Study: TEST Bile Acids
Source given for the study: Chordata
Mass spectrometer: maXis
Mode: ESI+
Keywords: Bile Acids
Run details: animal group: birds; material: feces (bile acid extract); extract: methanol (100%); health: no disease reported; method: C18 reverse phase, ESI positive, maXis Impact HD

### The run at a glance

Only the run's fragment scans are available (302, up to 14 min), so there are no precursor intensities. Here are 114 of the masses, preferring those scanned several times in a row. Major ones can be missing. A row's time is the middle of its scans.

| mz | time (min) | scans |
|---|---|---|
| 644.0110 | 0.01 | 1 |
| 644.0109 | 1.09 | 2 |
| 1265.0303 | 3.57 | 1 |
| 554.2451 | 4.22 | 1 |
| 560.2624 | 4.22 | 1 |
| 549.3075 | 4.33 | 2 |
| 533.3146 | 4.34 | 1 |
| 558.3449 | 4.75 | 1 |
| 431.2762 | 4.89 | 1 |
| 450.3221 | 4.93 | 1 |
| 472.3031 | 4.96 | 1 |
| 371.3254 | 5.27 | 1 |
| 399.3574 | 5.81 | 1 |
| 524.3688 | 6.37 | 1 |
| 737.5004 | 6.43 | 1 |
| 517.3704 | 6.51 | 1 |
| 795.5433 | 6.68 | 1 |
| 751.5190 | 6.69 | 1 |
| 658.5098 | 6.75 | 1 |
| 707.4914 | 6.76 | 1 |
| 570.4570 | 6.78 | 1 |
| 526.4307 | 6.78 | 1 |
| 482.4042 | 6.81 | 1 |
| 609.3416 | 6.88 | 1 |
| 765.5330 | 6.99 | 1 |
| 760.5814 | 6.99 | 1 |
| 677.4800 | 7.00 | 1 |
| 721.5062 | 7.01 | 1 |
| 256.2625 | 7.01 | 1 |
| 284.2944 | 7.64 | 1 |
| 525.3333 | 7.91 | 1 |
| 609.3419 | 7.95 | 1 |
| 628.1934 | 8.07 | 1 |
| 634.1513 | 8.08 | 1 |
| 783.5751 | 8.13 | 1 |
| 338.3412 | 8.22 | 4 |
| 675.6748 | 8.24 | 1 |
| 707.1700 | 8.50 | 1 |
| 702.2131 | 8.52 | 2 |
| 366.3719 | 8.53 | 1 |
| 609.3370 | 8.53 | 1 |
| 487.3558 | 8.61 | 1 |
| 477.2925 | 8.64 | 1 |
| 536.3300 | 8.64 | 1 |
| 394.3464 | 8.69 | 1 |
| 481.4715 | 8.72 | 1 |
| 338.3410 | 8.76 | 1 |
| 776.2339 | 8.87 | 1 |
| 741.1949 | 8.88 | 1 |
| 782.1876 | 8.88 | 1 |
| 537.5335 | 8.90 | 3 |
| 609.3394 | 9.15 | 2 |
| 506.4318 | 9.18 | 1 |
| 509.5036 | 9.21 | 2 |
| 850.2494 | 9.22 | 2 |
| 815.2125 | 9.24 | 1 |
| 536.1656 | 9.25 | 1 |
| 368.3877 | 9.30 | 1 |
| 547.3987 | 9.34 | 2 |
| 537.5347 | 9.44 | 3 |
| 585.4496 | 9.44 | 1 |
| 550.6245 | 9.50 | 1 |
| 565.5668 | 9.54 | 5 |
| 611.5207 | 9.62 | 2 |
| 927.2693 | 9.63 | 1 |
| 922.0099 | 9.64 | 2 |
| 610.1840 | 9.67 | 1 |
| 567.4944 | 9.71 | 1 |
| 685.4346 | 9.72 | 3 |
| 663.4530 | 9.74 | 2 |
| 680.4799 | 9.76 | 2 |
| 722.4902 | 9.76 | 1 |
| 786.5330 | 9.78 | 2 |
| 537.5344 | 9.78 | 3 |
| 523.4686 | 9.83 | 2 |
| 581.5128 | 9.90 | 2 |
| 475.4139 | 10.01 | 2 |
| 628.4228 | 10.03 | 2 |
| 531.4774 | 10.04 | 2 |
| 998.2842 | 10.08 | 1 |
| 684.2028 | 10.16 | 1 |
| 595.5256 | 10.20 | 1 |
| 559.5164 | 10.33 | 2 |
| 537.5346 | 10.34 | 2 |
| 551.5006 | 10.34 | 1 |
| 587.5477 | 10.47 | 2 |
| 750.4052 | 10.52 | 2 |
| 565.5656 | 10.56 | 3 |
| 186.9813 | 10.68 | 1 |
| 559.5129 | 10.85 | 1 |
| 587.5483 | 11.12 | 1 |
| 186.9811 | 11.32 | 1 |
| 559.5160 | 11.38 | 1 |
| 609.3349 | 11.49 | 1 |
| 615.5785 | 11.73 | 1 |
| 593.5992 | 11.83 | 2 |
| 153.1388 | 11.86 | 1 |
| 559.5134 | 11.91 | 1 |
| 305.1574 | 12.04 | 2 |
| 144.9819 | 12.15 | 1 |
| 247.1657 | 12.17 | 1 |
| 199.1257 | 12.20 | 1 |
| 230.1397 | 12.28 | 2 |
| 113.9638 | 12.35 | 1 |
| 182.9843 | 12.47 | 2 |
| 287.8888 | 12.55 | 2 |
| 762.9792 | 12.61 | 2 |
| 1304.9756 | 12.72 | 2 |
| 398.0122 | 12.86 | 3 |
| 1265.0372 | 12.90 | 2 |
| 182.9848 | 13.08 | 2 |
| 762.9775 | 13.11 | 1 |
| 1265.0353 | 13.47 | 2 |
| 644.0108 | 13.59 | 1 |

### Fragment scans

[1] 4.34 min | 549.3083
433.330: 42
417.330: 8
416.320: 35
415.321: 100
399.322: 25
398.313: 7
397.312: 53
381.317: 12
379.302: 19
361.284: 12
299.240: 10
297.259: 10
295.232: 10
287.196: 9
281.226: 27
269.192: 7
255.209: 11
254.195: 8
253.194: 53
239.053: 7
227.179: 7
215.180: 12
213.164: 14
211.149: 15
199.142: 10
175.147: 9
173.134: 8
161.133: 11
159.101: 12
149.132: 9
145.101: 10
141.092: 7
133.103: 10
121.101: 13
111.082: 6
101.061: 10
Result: Likely formula C27H48O9S ([M+H]+, ion C27H49O9S+).

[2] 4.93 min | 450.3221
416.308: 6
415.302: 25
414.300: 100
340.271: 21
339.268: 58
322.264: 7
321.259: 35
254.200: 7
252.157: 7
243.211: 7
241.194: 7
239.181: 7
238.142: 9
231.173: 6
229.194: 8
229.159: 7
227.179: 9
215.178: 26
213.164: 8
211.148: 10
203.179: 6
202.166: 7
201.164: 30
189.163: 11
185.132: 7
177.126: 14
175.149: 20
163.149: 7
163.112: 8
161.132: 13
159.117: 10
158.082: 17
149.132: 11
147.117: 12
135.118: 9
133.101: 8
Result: Likely Glycoursodeoxycholic acid, CC(CCC(=O)NCC(=O)O)C1CCC2C3C(O)CC4CC(O)CCC4(C)C3CCC12C (C26H43NO5, [M+H]+).
Fragment ions: 133.101: C10H13+; 147.117: C11H15+; 149.132: C11H17+; 158.082: C7H12NO3+; 159.117: C12H15+; 161.132: C12H17+; 163.112: C11H15O+; 163.149: C12H19+; 175.149: C13H19+; 177.126: C12H17O+; 185.132: C14H17+; 189.163: C14H21+; 201.164: C15H21+; 203.179: C15H23+; 211.148: C16H19+; 213.164: C16H21+; 215.178: C16H23+; 227.179: C17H23+; 229.159: C16H21O+; 229.194: C17H25+; 231.173: C16H23O+; 238.142: C13H20NO3+; 241.194: C18H25+; 243.211: C18H27+; 321.259: C24H33+; 339.268: C24H35O+; 414.300: C26H40NO3+ loss of 2 H2O
Candidates for C26H43NO5 [M+H]+, with the chance of each: Glycoursodeoxycholic acid, CC(CCC(=O)NCC(=O)O)C1CCC2C3C(O)CC4CC(O)CCC4(C)C3CCC12C (0.83); glycodeoxycholic acid, CC(CCC(=O)NCC(=O)O)C1CCC2C3CCC4CC(O)CCC4(C)C3CC(O)C12C (0.03); not listed (0.14)

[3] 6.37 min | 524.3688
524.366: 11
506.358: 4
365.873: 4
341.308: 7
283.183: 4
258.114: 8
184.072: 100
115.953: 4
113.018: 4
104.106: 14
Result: Fragments are those of a lysophosphatidylcholine. Mass fits LPC 18:0, C26H54NO7P, as [M+H]+. The spectrum gives chain length, not branching or attachment site.
Fragment ions: 104.106: C5H14NO+; 184.072: C5H15NO4P+; 524.366: C26H55NO7P+ precursor

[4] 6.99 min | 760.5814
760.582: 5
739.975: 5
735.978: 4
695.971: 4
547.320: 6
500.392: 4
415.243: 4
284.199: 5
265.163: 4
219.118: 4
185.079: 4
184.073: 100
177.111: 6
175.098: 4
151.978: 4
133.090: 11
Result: phosphatidylcholine; PC 34:1; C42H82NO8P; [M+H]+.
Fragment ions: 184.073: C5H15NO4P+; 284.199: C12H31NO4P+; 760.582: C42H83NO8P+ precursor

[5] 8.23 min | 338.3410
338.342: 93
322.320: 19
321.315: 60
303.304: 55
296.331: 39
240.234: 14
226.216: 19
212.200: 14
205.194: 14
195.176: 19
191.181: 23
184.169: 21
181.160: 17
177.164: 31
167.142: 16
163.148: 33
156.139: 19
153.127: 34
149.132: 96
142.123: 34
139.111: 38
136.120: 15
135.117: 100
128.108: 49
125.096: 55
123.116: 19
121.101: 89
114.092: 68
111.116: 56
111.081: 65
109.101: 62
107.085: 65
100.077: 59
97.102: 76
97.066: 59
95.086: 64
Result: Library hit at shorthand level: FA 22:1 amide | C22H43NO | [M+H]+. Double-bond position and branching are not determined.
Fragment ions: 95.086: C7H11+; 97.102: C7H13+; 100.077: C5H10NO+; 107.085: C8H11+; 109.101: C8H13+; 111.116: C8H15+; 114.092: C6H12NO+; 121.101: C9H13+; 123.116: C9H15+; 125.096: C8H13O+; 128.108: C7H14NO+; 135.117: C10H15+; 139.111: C9H15O+; 142.123: C8H16NO+; 149.132: C11H17+; 153.127: C10H17O+; 156.139: C9H18NO+; 163.148: C12H19+; 177.164: C13H21+; 184.169: C11H22NO+; 296.331: C20H42N+ loss of C2H2O; 303.304: C22H39+ loss of H2O + NH3; 321.315: C22H41O+ loss of NH3; 338.342: C22H44NO+ precursor

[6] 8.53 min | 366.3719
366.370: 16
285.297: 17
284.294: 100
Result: [M+H]+ of C24H47NO; probably N-cyclohexyloctadecanamide, CCCCCCCCCCCCCCCCCC(=O)NC1CCCCC1 or a near isomer.
Fragment ions: 284.294: C18H38NO+ loss of C6H10; 366.370: C24H48NO+ precursor

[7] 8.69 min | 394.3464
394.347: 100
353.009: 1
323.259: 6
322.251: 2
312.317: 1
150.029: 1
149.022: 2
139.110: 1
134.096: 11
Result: [M+H]+ of C28H43N; a weak lead is DODPA, CC(C)(C)CC(C)(C)c1ccc(Nc2ccc(C(C)(C)CC(C)(C)C)cc2)cc1 or something close to it. A better scan would help confirm this.
Fragment ions: 134.096: C9H12N+; 323.259: C23H33N+•; 394.347: C28H44N+ precursor
Candidates for C28H43N [M+H]+, with the chance of each: DODPA, CC(C)(C)CC(C)(C)c1ccc(Nc2ccc(C(C)(C)CC(C)(C)C)cc2)cc1 (0.43); CCCCCC(C)(C)c1ccc(Nc2ccc(C(C)(C)CCCCC)cc2)cc1 (0.14); CCC(C)(C)C(C)(C)c1ccc(Nc2ccc(C(C)(C)C(C)(C)CC)cc2)cc1 (0.06); CC(C)CCC(C)(C)c1ccc(Nc2ccc(C(C)(C)CC(C)(C)C)cc2)cc1 (0.03); not listed (0.34)

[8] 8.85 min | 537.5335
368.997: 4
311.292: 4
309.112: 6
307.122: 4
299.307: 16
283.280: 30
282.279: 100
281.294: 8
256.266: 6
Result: Likely formula C34H68N2O2 ([M+H]+, ion C34H69N2O2+).
Fragment ions: 281.294: C18H37N2+; 282.279: C18H36NO+; 299.307: C18H39N2O+
Candidates for C34H68N2O2 [M+H]+, with the chance of each: N-[2-(hexadecanoylamino)ethyl]hexadecanamide, CCCCCCCCCCCCCCCC(=O)NCCNC(=O)CCCCCCCCCCCCCCC (0.62); not listed (0.38)

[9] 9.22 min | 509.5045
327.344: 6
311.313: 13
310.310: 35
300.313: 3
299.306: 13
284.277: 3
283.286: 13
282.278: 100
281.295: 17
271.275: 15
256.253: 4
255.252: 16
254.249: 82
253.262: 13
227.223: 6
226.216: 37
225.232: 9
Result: [M+H]+ of C32H64N2O2; a weak lead is N-[2-(tetradecanoylamino)ethyl]hexadecanamide, CCCCCCCCCCCCCCCC(=O)NCCNC(=O)CCCCCCCCCCCCC or something close to it.
Fragment ions: 225.232: C14H29N2+; 226.216: C14H28NO+; 254.249: C16H32NO+; 271.275: C16H35N2O+; 281.295: C18H37N2+; 282.278: C18H36NO+; 299.306: C18H39N2O+; 310.310: C20H40NO+

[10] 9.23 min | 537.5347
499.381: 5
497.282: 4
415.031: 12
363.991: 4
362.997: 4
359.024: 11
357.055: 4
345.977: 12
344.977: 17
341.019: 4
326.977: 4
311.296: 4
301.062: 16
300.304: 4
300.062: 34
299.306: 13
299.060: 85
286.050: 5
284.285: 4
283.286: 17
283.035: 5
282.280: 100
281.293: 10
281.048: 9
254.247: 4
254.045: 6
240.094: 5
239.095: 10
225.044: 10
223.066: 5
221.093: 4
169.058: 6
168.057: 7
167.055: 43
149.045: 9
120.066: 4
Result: Likely formula C34H68N2O2 ([M+H]+, ion C34H69N2O2+). Some main peaks are unassigned, so the spectrum may be mixed.

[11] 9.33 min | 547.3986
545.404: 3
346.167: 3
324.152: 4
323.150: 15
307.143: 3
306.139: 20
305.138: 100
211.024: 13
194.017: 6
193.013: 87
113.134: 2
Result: Likely formula C33H54O6 ([M+H]+, ion C33H55O6+).
Fragment ions: 193.013: C9H5O5+; 211.024: C9H7O6+; 305.138: C17H21O5+; 323.150: C17H23O6+
Candidates for C33H54O6 [M+H]+, with the chance of each: Tris(2-ethylhexyl)trimellitate, CCCCC(CC)COC(=O)c1ccc(C(=O)OCC(CC)CCCC)c(C(=O)OCC(CC)CCCC)c1 (0.27); trioctyl benzene-1,2,4-tricarboxylate, CCCCCCCCOC(=O)c1ccc(C(=O)OCCCCCCCC)c(C(=O)OCCCCCCCC)c1 (0.19); tris(6-methylheptyl) benzene-1,2,4-tricarboxylate, CC(C)CCCCCOC(=O)c1ccc(C(=O)OCCCCCC(C)C)c(C(=O)OCCCCCC(C)C)c1 (0.05); trioctan-2-yl benzene-1,2,4-tricarboxylate, CCCCCCC(C)OC(=O)c1ccc(C(=O)OC(C)CCCCCC)c(C(=O)OC(C)CCCCCC)c1 (0.04); not listed (0.45)

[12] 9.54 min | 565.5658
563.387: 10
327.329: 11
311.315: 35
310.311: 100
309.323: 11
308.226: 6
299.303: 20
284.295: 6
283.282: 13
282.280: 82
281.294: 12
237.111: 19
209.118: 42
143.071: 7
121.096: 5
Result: [M+H]+ of C36H72N2O2; probably N-[2-(hexadecanoylamino)ethyl]octadecanamide, CCCCCCCCCCCCCCCCCC(=O)NCCNC(=O)CCCCCCCCCCCCCCC or a near isomer.
Fragment ions: 281.294: C18H37N2+; 282.280: C18H36NO+; 284.295: C18H38NO+; 310.311: C20H40NO+

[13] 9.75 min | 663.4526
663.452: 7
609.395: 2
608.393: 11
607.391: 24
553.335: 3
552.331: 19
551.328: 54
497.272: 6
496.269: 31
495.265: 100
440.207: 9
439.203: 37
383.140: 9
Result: Tris(2,4-di-tert-butylphenyl)phosphate, C42H63O4P, [M+H]+, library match (level 2). SMILES CC(C)(C)c1ccc(OP(=O)(Oc2ccc(C(C)(C)C)cc2C(C)(C)C)Oc2ccc(C(C)(C)C)cc2C(C)(C)C)c(C(C)(C)C)c1.
Fragment ions: 383.140: C22H24O4P+; 439.203: C26H32O4P+; 495.265: C30H40O4P+; 551.328: C34H48O4P+; 607.391: C38H56O4P+ loss of C4H8; 663.452: C42H64O4P+ precursor

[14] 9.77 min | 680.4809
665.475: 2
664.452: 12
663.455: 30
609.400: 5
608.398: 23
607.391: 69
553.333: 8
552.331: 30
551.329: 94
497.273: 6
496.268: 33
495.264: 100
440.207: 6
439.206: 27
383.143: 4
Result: Elutes with scan 13, and the two masses fit one molecule, C42H63O4P, as [M+H]+ there and [M+NH4]+ here. Likely Tris(2,4-di-tert-butylphenyl)phosphate, CC(C)(C)c1ccc(OP(=O)(Oc2ccc(C(C)(C)C)cc2C(C)(C)C)Oc2ccc(C(C)(C)C)cc2C(C)(C)C)c(C(C)(C)C)c1 (C42H63O4P, [M+NH4]+).
Fragment ions: 383.143: C22H24O4P+; 495.264: C30H40O4P+; 551.329: C34H48O4P+; 607.391: C38H56O4P+ loss of C4H11N; 608.398: C38H57O4P+•; 663.455: C42H64O4P+ loss of NH3; 664.452: C41H63NO4P+ loss of CH4
Candidates for C42H63O4P [M+NH4]+, with the chance of each: Tris(2,4-di-tert-butylphenyl)phosphate, CC(C)(C)c1ccc(OP(=O)(Oc2ccc(C(C)(C)C)cc2C(C)(C)C)Oc2ccc(C(C)(C)C)cc2C(C)(C)C)c(C(C)(C)C)c1 (0.80); not listed (0.20)

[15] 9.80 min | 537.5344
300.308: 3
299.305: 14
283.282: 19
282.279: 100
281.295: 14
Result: [M+H]+ of C34H68N2O2; a weak lead is N-[2-(hexadecanoylamino)ethyl]hexadecanamide, CCCCCCCCCCCCCCCC(=O)NCCNC(=O)CCCCCCCCCCCCCCC or something close to it.
Fragment ions: 281.295: C18H37N2+; 282.279: C18H36NO+; 299.305: C18H39N2O+

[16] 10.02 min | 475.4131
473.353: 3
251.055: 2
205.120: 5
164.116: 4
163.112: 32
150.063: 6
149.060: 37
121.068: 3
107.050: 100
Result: [M+H]+ of C31H54O3; a weak lead is octadecyl 3-(3-tert-butyl-4-hydroxyphenyl)propanoate, CCCCCCCCCCCCCCCCCCOC(=O)CCc1ccc(O)c(C(C)(C)C)c1 or something close to it.
Fragment ions: 107.050: C7H7O+; 149.060: C9H9O2+; 163.112: C11H15O+

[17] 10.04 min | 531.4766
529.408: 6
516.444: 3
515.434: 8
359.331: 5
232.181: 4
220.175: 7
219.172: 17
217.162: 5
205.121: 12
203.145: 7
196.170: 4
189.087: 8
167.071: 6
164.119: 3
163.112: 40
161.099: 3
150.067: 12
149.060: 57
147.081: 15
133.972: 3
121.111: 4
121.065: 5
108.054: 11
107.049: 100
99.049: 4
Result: [M+H]+ of C35H62O3; probably Irganox 1076, CCCCCCCCCCCCCCCCCCOC(=O)CCc1cc(C(C)(C)C)c(O)c(C(C)(C)C)c1 or a near isomer. Likely class: Fatty Acyls.
Fragment ions: 107.049: C7H7O+; 121.065: C8H9O+; 147.081: C10H11O+; 149.060: C9H9O2+; 150.067: C9H10O2+•; 163.112: C11H15O+; 359.331: C25H43O+

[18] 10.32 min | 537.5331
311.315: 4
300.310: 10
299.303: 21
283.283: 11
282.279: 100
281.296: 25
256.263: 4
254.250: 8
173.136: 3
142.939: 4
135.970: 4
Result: [M+H]+ of C34H68N2O2; a weak lead is N-[2-(hexadecanoylamino)ethyl]hexadecanamide, CCCCCCCCCCCCCCCC(=O)NCCNC(=O)CCCCCCCCCCCCCCC or something close to it. A better scan would help confirm this.
Fragment ions: 256.263: C16H34NO+; 281.296: C18H37N2+; 282.279: C18H36NO+

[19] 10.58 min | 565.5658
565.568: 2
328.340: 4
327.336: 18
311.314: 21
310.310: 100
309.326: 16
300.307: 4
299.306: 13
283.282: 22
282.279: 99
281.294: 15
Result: [M+H]+ of C36H72N2O2; probably N-[2-(hexadecanoylamino)ethyl]octadecanamide, CCCCCCCCCCCCCCCCCC(=O)NCCNC(=O)CCCCCCCCCCCCCCC or a near isomer.
Fragment ions: 281.294: C18H37N2+; 282.279: C18H36NO+; 299.306: C18H39N2O+; 309.326: C20H41N2+; 310.310: C20H40NO+; 327.336: C20H43N2O+; 565.568: C36H73N2O2+ precursor

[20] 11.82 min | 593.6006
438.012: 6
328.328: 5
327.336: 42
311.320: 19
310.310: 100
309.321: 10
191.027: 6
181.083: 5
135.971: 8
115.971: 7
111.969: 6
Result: Likely formula C38H76N2O2 ([M+H]+, ion C38H77N2O2+). A better scan would help confirm this.
Fragment ions: 310.310: C20H40NO+; 327.336: C20H43N2O+
Candidates for C38H76N2O2 [M+H]+, with the chance of each: CCCCCCCCCCCCCCCCCC(=O)NCCNC(=O)CCCCCCCCCCCCCCCCC (0.46); not listed (0.54)

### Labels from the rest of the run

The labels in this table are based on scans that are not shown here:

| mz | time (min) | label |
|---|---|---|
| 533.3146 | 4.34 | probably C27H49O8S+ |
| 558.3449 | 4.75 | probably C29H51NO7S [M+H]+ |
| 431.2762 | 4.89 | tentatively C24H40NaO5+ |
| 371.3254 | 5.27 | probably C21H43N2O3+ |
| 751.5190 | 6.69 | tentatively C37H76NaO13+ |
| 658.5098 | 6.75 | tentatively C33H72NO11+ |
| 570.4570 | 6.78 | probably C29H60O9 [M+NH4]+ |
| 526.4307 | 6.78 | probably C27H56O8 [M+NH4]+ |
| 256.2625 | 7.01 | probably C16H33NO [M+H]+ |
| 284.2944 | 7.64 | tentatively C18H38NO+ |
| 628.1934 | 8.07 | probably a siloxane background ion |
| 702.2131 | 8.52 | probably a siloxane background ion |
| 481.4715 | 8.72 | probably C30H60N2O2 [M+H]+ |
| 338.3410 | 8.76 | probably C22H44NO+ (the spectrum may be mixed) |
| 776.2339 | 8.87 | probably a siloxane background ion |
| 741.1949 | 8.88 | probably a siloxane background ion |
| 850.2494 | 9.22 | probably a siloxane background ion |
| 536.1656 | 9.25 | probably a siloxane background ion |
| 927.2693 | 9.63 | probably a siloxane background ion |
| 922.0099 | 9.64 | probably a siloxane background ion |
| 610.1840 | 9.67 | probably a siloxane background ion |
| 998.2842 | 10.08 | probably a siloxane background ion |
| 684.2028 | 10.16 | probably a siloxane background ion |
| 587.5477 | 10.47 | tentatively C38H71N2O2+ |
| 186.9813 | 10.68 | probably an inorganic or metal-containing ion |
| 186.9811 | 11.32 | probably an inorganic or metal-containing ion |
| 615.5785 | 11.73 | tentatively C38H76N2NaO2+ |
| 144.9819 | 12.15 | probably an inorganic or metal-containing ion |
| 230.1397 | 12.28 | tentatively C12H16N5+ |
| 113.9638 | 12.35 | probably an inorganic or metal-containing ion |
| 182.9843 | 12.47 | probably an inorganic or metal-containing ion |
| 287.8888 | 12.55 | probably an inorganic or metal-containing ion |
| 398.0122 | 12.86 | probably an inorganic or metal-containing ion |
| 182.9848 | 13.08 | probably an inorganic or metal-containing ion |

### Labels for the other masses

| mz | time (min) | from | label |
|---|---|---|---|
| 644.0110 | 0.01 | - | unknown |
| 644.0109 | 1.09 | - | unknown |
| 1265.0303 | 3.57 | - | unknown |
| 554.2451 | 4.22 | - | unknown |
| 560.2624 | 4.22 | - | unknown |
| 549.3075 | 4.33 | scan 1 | probably C27H48O9S [M+H]+ |
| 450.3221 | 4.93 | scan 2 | likely Glycoursodeoxycholic acid, C26H43NO5 [M+H]+ |
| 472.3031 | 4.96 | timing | probably [M+Na]+ of the molecule that gives 450.3221 (likely Glycoursodeoxycholic acid) |
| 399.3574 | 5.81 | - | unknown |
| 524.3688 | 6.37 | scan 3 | LPC 18:0, C26H54NO7P [M+H]+ |
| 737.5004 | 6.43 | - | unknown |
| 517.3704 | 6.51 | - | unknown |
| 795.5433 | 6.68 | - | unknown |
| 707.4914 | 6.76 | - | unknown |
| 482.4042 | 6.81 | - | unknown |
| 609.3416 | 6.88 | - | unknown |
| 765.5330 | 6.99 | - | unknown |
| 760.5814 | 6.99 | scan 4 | PC 34:1, C42H82NO8P [M+H]+ |
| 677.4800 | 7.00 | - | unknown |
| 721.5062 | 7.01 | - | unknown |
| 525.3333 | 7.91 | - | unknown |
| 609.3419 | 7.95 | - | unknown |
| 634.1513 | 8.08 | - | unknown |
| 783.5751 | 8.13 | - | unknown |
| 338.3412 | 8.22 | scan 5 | putatively FA 22:1 amide, C22H43NO [M+H]+, usually a lab contaminant |
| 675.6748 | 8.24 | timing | probably [2M+H]+ of the molecule that gives 338.3412 (putatively FA 22:1 amide), usually a lab contaminant |
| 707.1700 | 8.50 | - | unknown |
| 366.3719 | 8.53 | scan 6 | likely N-cyclohexyloctadecanamide or an isomer, C24H47NO [M+H]+, usually a lab contaminant |
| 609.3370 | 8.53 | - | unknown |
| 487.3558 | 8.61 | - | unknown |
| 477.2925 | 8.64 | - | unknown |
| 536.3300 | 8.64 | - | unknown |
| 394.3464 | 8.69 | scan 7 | tentatively DODPA or an isomer, C28H43N [M+H]+, usually a lab contaminant |
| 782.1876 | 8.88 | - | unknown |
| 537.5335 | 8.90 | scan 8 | probably C34H68N2O2 [M+H]+ |
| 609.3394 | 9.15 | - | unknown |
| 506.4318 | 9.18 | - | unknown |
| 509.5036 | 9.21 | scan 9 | tentatively N-[2-(tetradecanoylamino)ethyl]hexadecanamide or an isomer, C32H64N2O2 [M+H]+, usually a lab contaminant |
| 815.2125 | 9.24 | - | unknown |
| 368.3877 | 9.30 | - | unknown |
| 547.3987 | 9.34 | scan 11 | probably C33H54O6 [M+H]+ |
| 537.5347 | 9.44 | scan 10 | probably C34H68N2O2 [M+H]+ (the spectrum may be mixed) |
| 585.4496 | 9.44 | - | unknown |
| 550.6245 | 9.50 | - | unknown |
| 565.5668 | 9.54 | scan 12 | likely N-[2-(hexadecanoylamino)ethyl]octadecanamide or an isomer, C36H72N2O2 [M+H]+, usually a lab contaminant |
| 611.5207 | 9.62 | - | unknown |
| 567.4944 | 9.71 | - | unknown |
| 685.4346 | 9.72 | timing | probably [M+Na]+ of the molecule that gives 663.4530 (putatively Tris(2,4-di-tert-butylphenyl)phosphate), usually a lab contaminant |
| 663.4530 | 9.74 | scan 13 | putatively Tris(2,4-di-tert-butylphenyl)phosphate, C42H63O4P [M+H]+, usually a lab contaminant |
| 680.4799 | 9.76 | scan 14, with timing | probably [M+NH4]+ of the molecule that gives 663.4530 (putatively Tris(2,4-di-tert-butylphenyl)phosphate), usually a lab contaminant |
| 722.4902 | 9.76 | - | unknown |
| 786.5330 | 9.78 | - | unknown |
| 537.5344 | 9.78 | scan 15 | tentatively N-[2-(hexadecanoylamino)ethyl]hexadecanamide or an isomer, C34H68N2O2 [M+H]+, usually a lab contaminant |
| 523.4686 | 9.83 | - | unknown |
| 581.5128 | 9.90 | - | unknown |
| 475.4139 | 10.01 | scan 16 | tentatively octadecyl 3-(3-tert-butyl-4-hydroxyphenyl)propanoate or an isomer, C31H54O3 [M+H]+, usually a lab contaminant |
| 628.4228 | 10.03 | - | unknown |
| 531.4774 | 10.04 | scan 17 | likely Irganox 1076 or an isomer, C35H62O3 [M+H]+, usually a lab contaminant |
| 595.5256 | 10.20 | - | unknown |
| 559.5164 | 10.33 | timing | probably [M+Na]+ of the molecule that gives 537.5346 (tentatively N-[2-(hexadecanoylamino)ethyl]hexadecanamide or an isomer), usually a lab contaminant |
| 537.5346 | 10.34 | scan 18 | tentatively N-[2-(hexadecanoylamino)ethyl]hexadecanamide or an isomer, C34H68N2O2 [M+H]+, usually a lab contaminant |
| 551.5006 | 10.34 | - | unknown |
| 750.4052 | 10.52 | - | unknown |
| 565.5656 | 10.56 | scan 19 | likely N-[2-(hexadecanoylamino)ethyl]octadecanamide or an isomer, C36H72N2O2 [M+H]+, usually a lab contaminant |
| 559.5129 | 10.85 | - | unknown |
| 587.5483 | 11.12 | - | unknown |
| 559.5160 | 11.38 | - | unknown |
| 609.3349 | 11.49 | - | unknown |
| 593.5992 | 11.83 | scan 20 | probably C38H76N2O2 [M+H]+ |
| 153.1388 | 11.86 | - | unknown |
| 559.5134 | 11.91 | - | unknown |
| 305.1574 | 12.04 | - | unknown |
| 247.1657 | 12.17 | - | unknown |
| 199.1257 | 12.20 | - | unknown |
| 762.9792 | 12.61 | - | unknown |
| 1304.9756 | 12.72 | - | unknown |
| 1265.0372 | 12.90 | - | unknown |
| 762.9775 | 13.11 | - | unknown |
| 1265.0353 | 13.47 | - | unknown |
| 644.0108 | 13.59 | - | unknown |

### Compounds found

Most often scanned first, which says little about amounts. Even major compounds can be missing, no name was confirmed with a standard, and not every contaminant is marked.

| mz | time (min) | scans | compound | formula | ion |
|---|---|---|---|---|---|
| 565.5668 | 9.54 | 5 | likely N-[2-(hexadecanoylamino)ethyl]octadecanamide or an isomer, usually a lab contaminant | C36H72N2O2 | [M+H]+ |
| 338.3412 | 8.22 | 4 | putatively FA 22:1 amide, usually a lab contaminant | C22H43NO | [M+H]+ |
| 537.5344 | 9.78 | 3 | tentatively N-[2-(hexadecanoylamino)ethyl]hexadecanamide or an isomer, usually a lab contaminant | C34H68N2O2 | [M+H]+ |
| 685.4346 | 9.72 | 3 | putatively Tris(2,4-di-tert-butylphenyl)phosphate, usually a lab contaminant | C42H63O4P | probably [M+Na]+ |
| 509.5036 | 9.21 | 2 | tentatively N-[2-(tetradecanoylamino)ethyl]hexadecanamide or an isomer, usually a lab contaminant | C32H64N2O2 | [M+H]+ |
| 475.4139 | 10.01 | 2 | tentatively octadecyl 3-(3-tert-butyl-4-hydroxyphenyl)propanoate or an isomer, usually a lab contaminant | C31H54O3 | [M+H]+ |
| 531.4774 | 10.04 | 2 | likely Irganox 1076 or an isomer, usually a lab contaminant | C35H62O3 | [M+H]+ |
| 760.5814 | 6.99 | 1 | PC 34:1 | C42H82NO8P | [M+H]+ |
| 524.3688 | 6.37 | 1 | LPC 18:0 | C26H54NO7P | [M+H]+ |
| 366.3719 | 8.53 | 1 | likely N-cyclohexyloctadecanamide or an isomer, usually a lab contaminant | C24H47NO | [M+H]+ |
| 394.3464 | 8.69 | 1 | tentatively DODPA or an isomer, usually a lab contaminant | C28H43N | [M+H]+ |
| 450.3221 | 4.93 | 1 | likely Glycoursodeoxycholic acid | C26H43NO5 | [M+H]+ |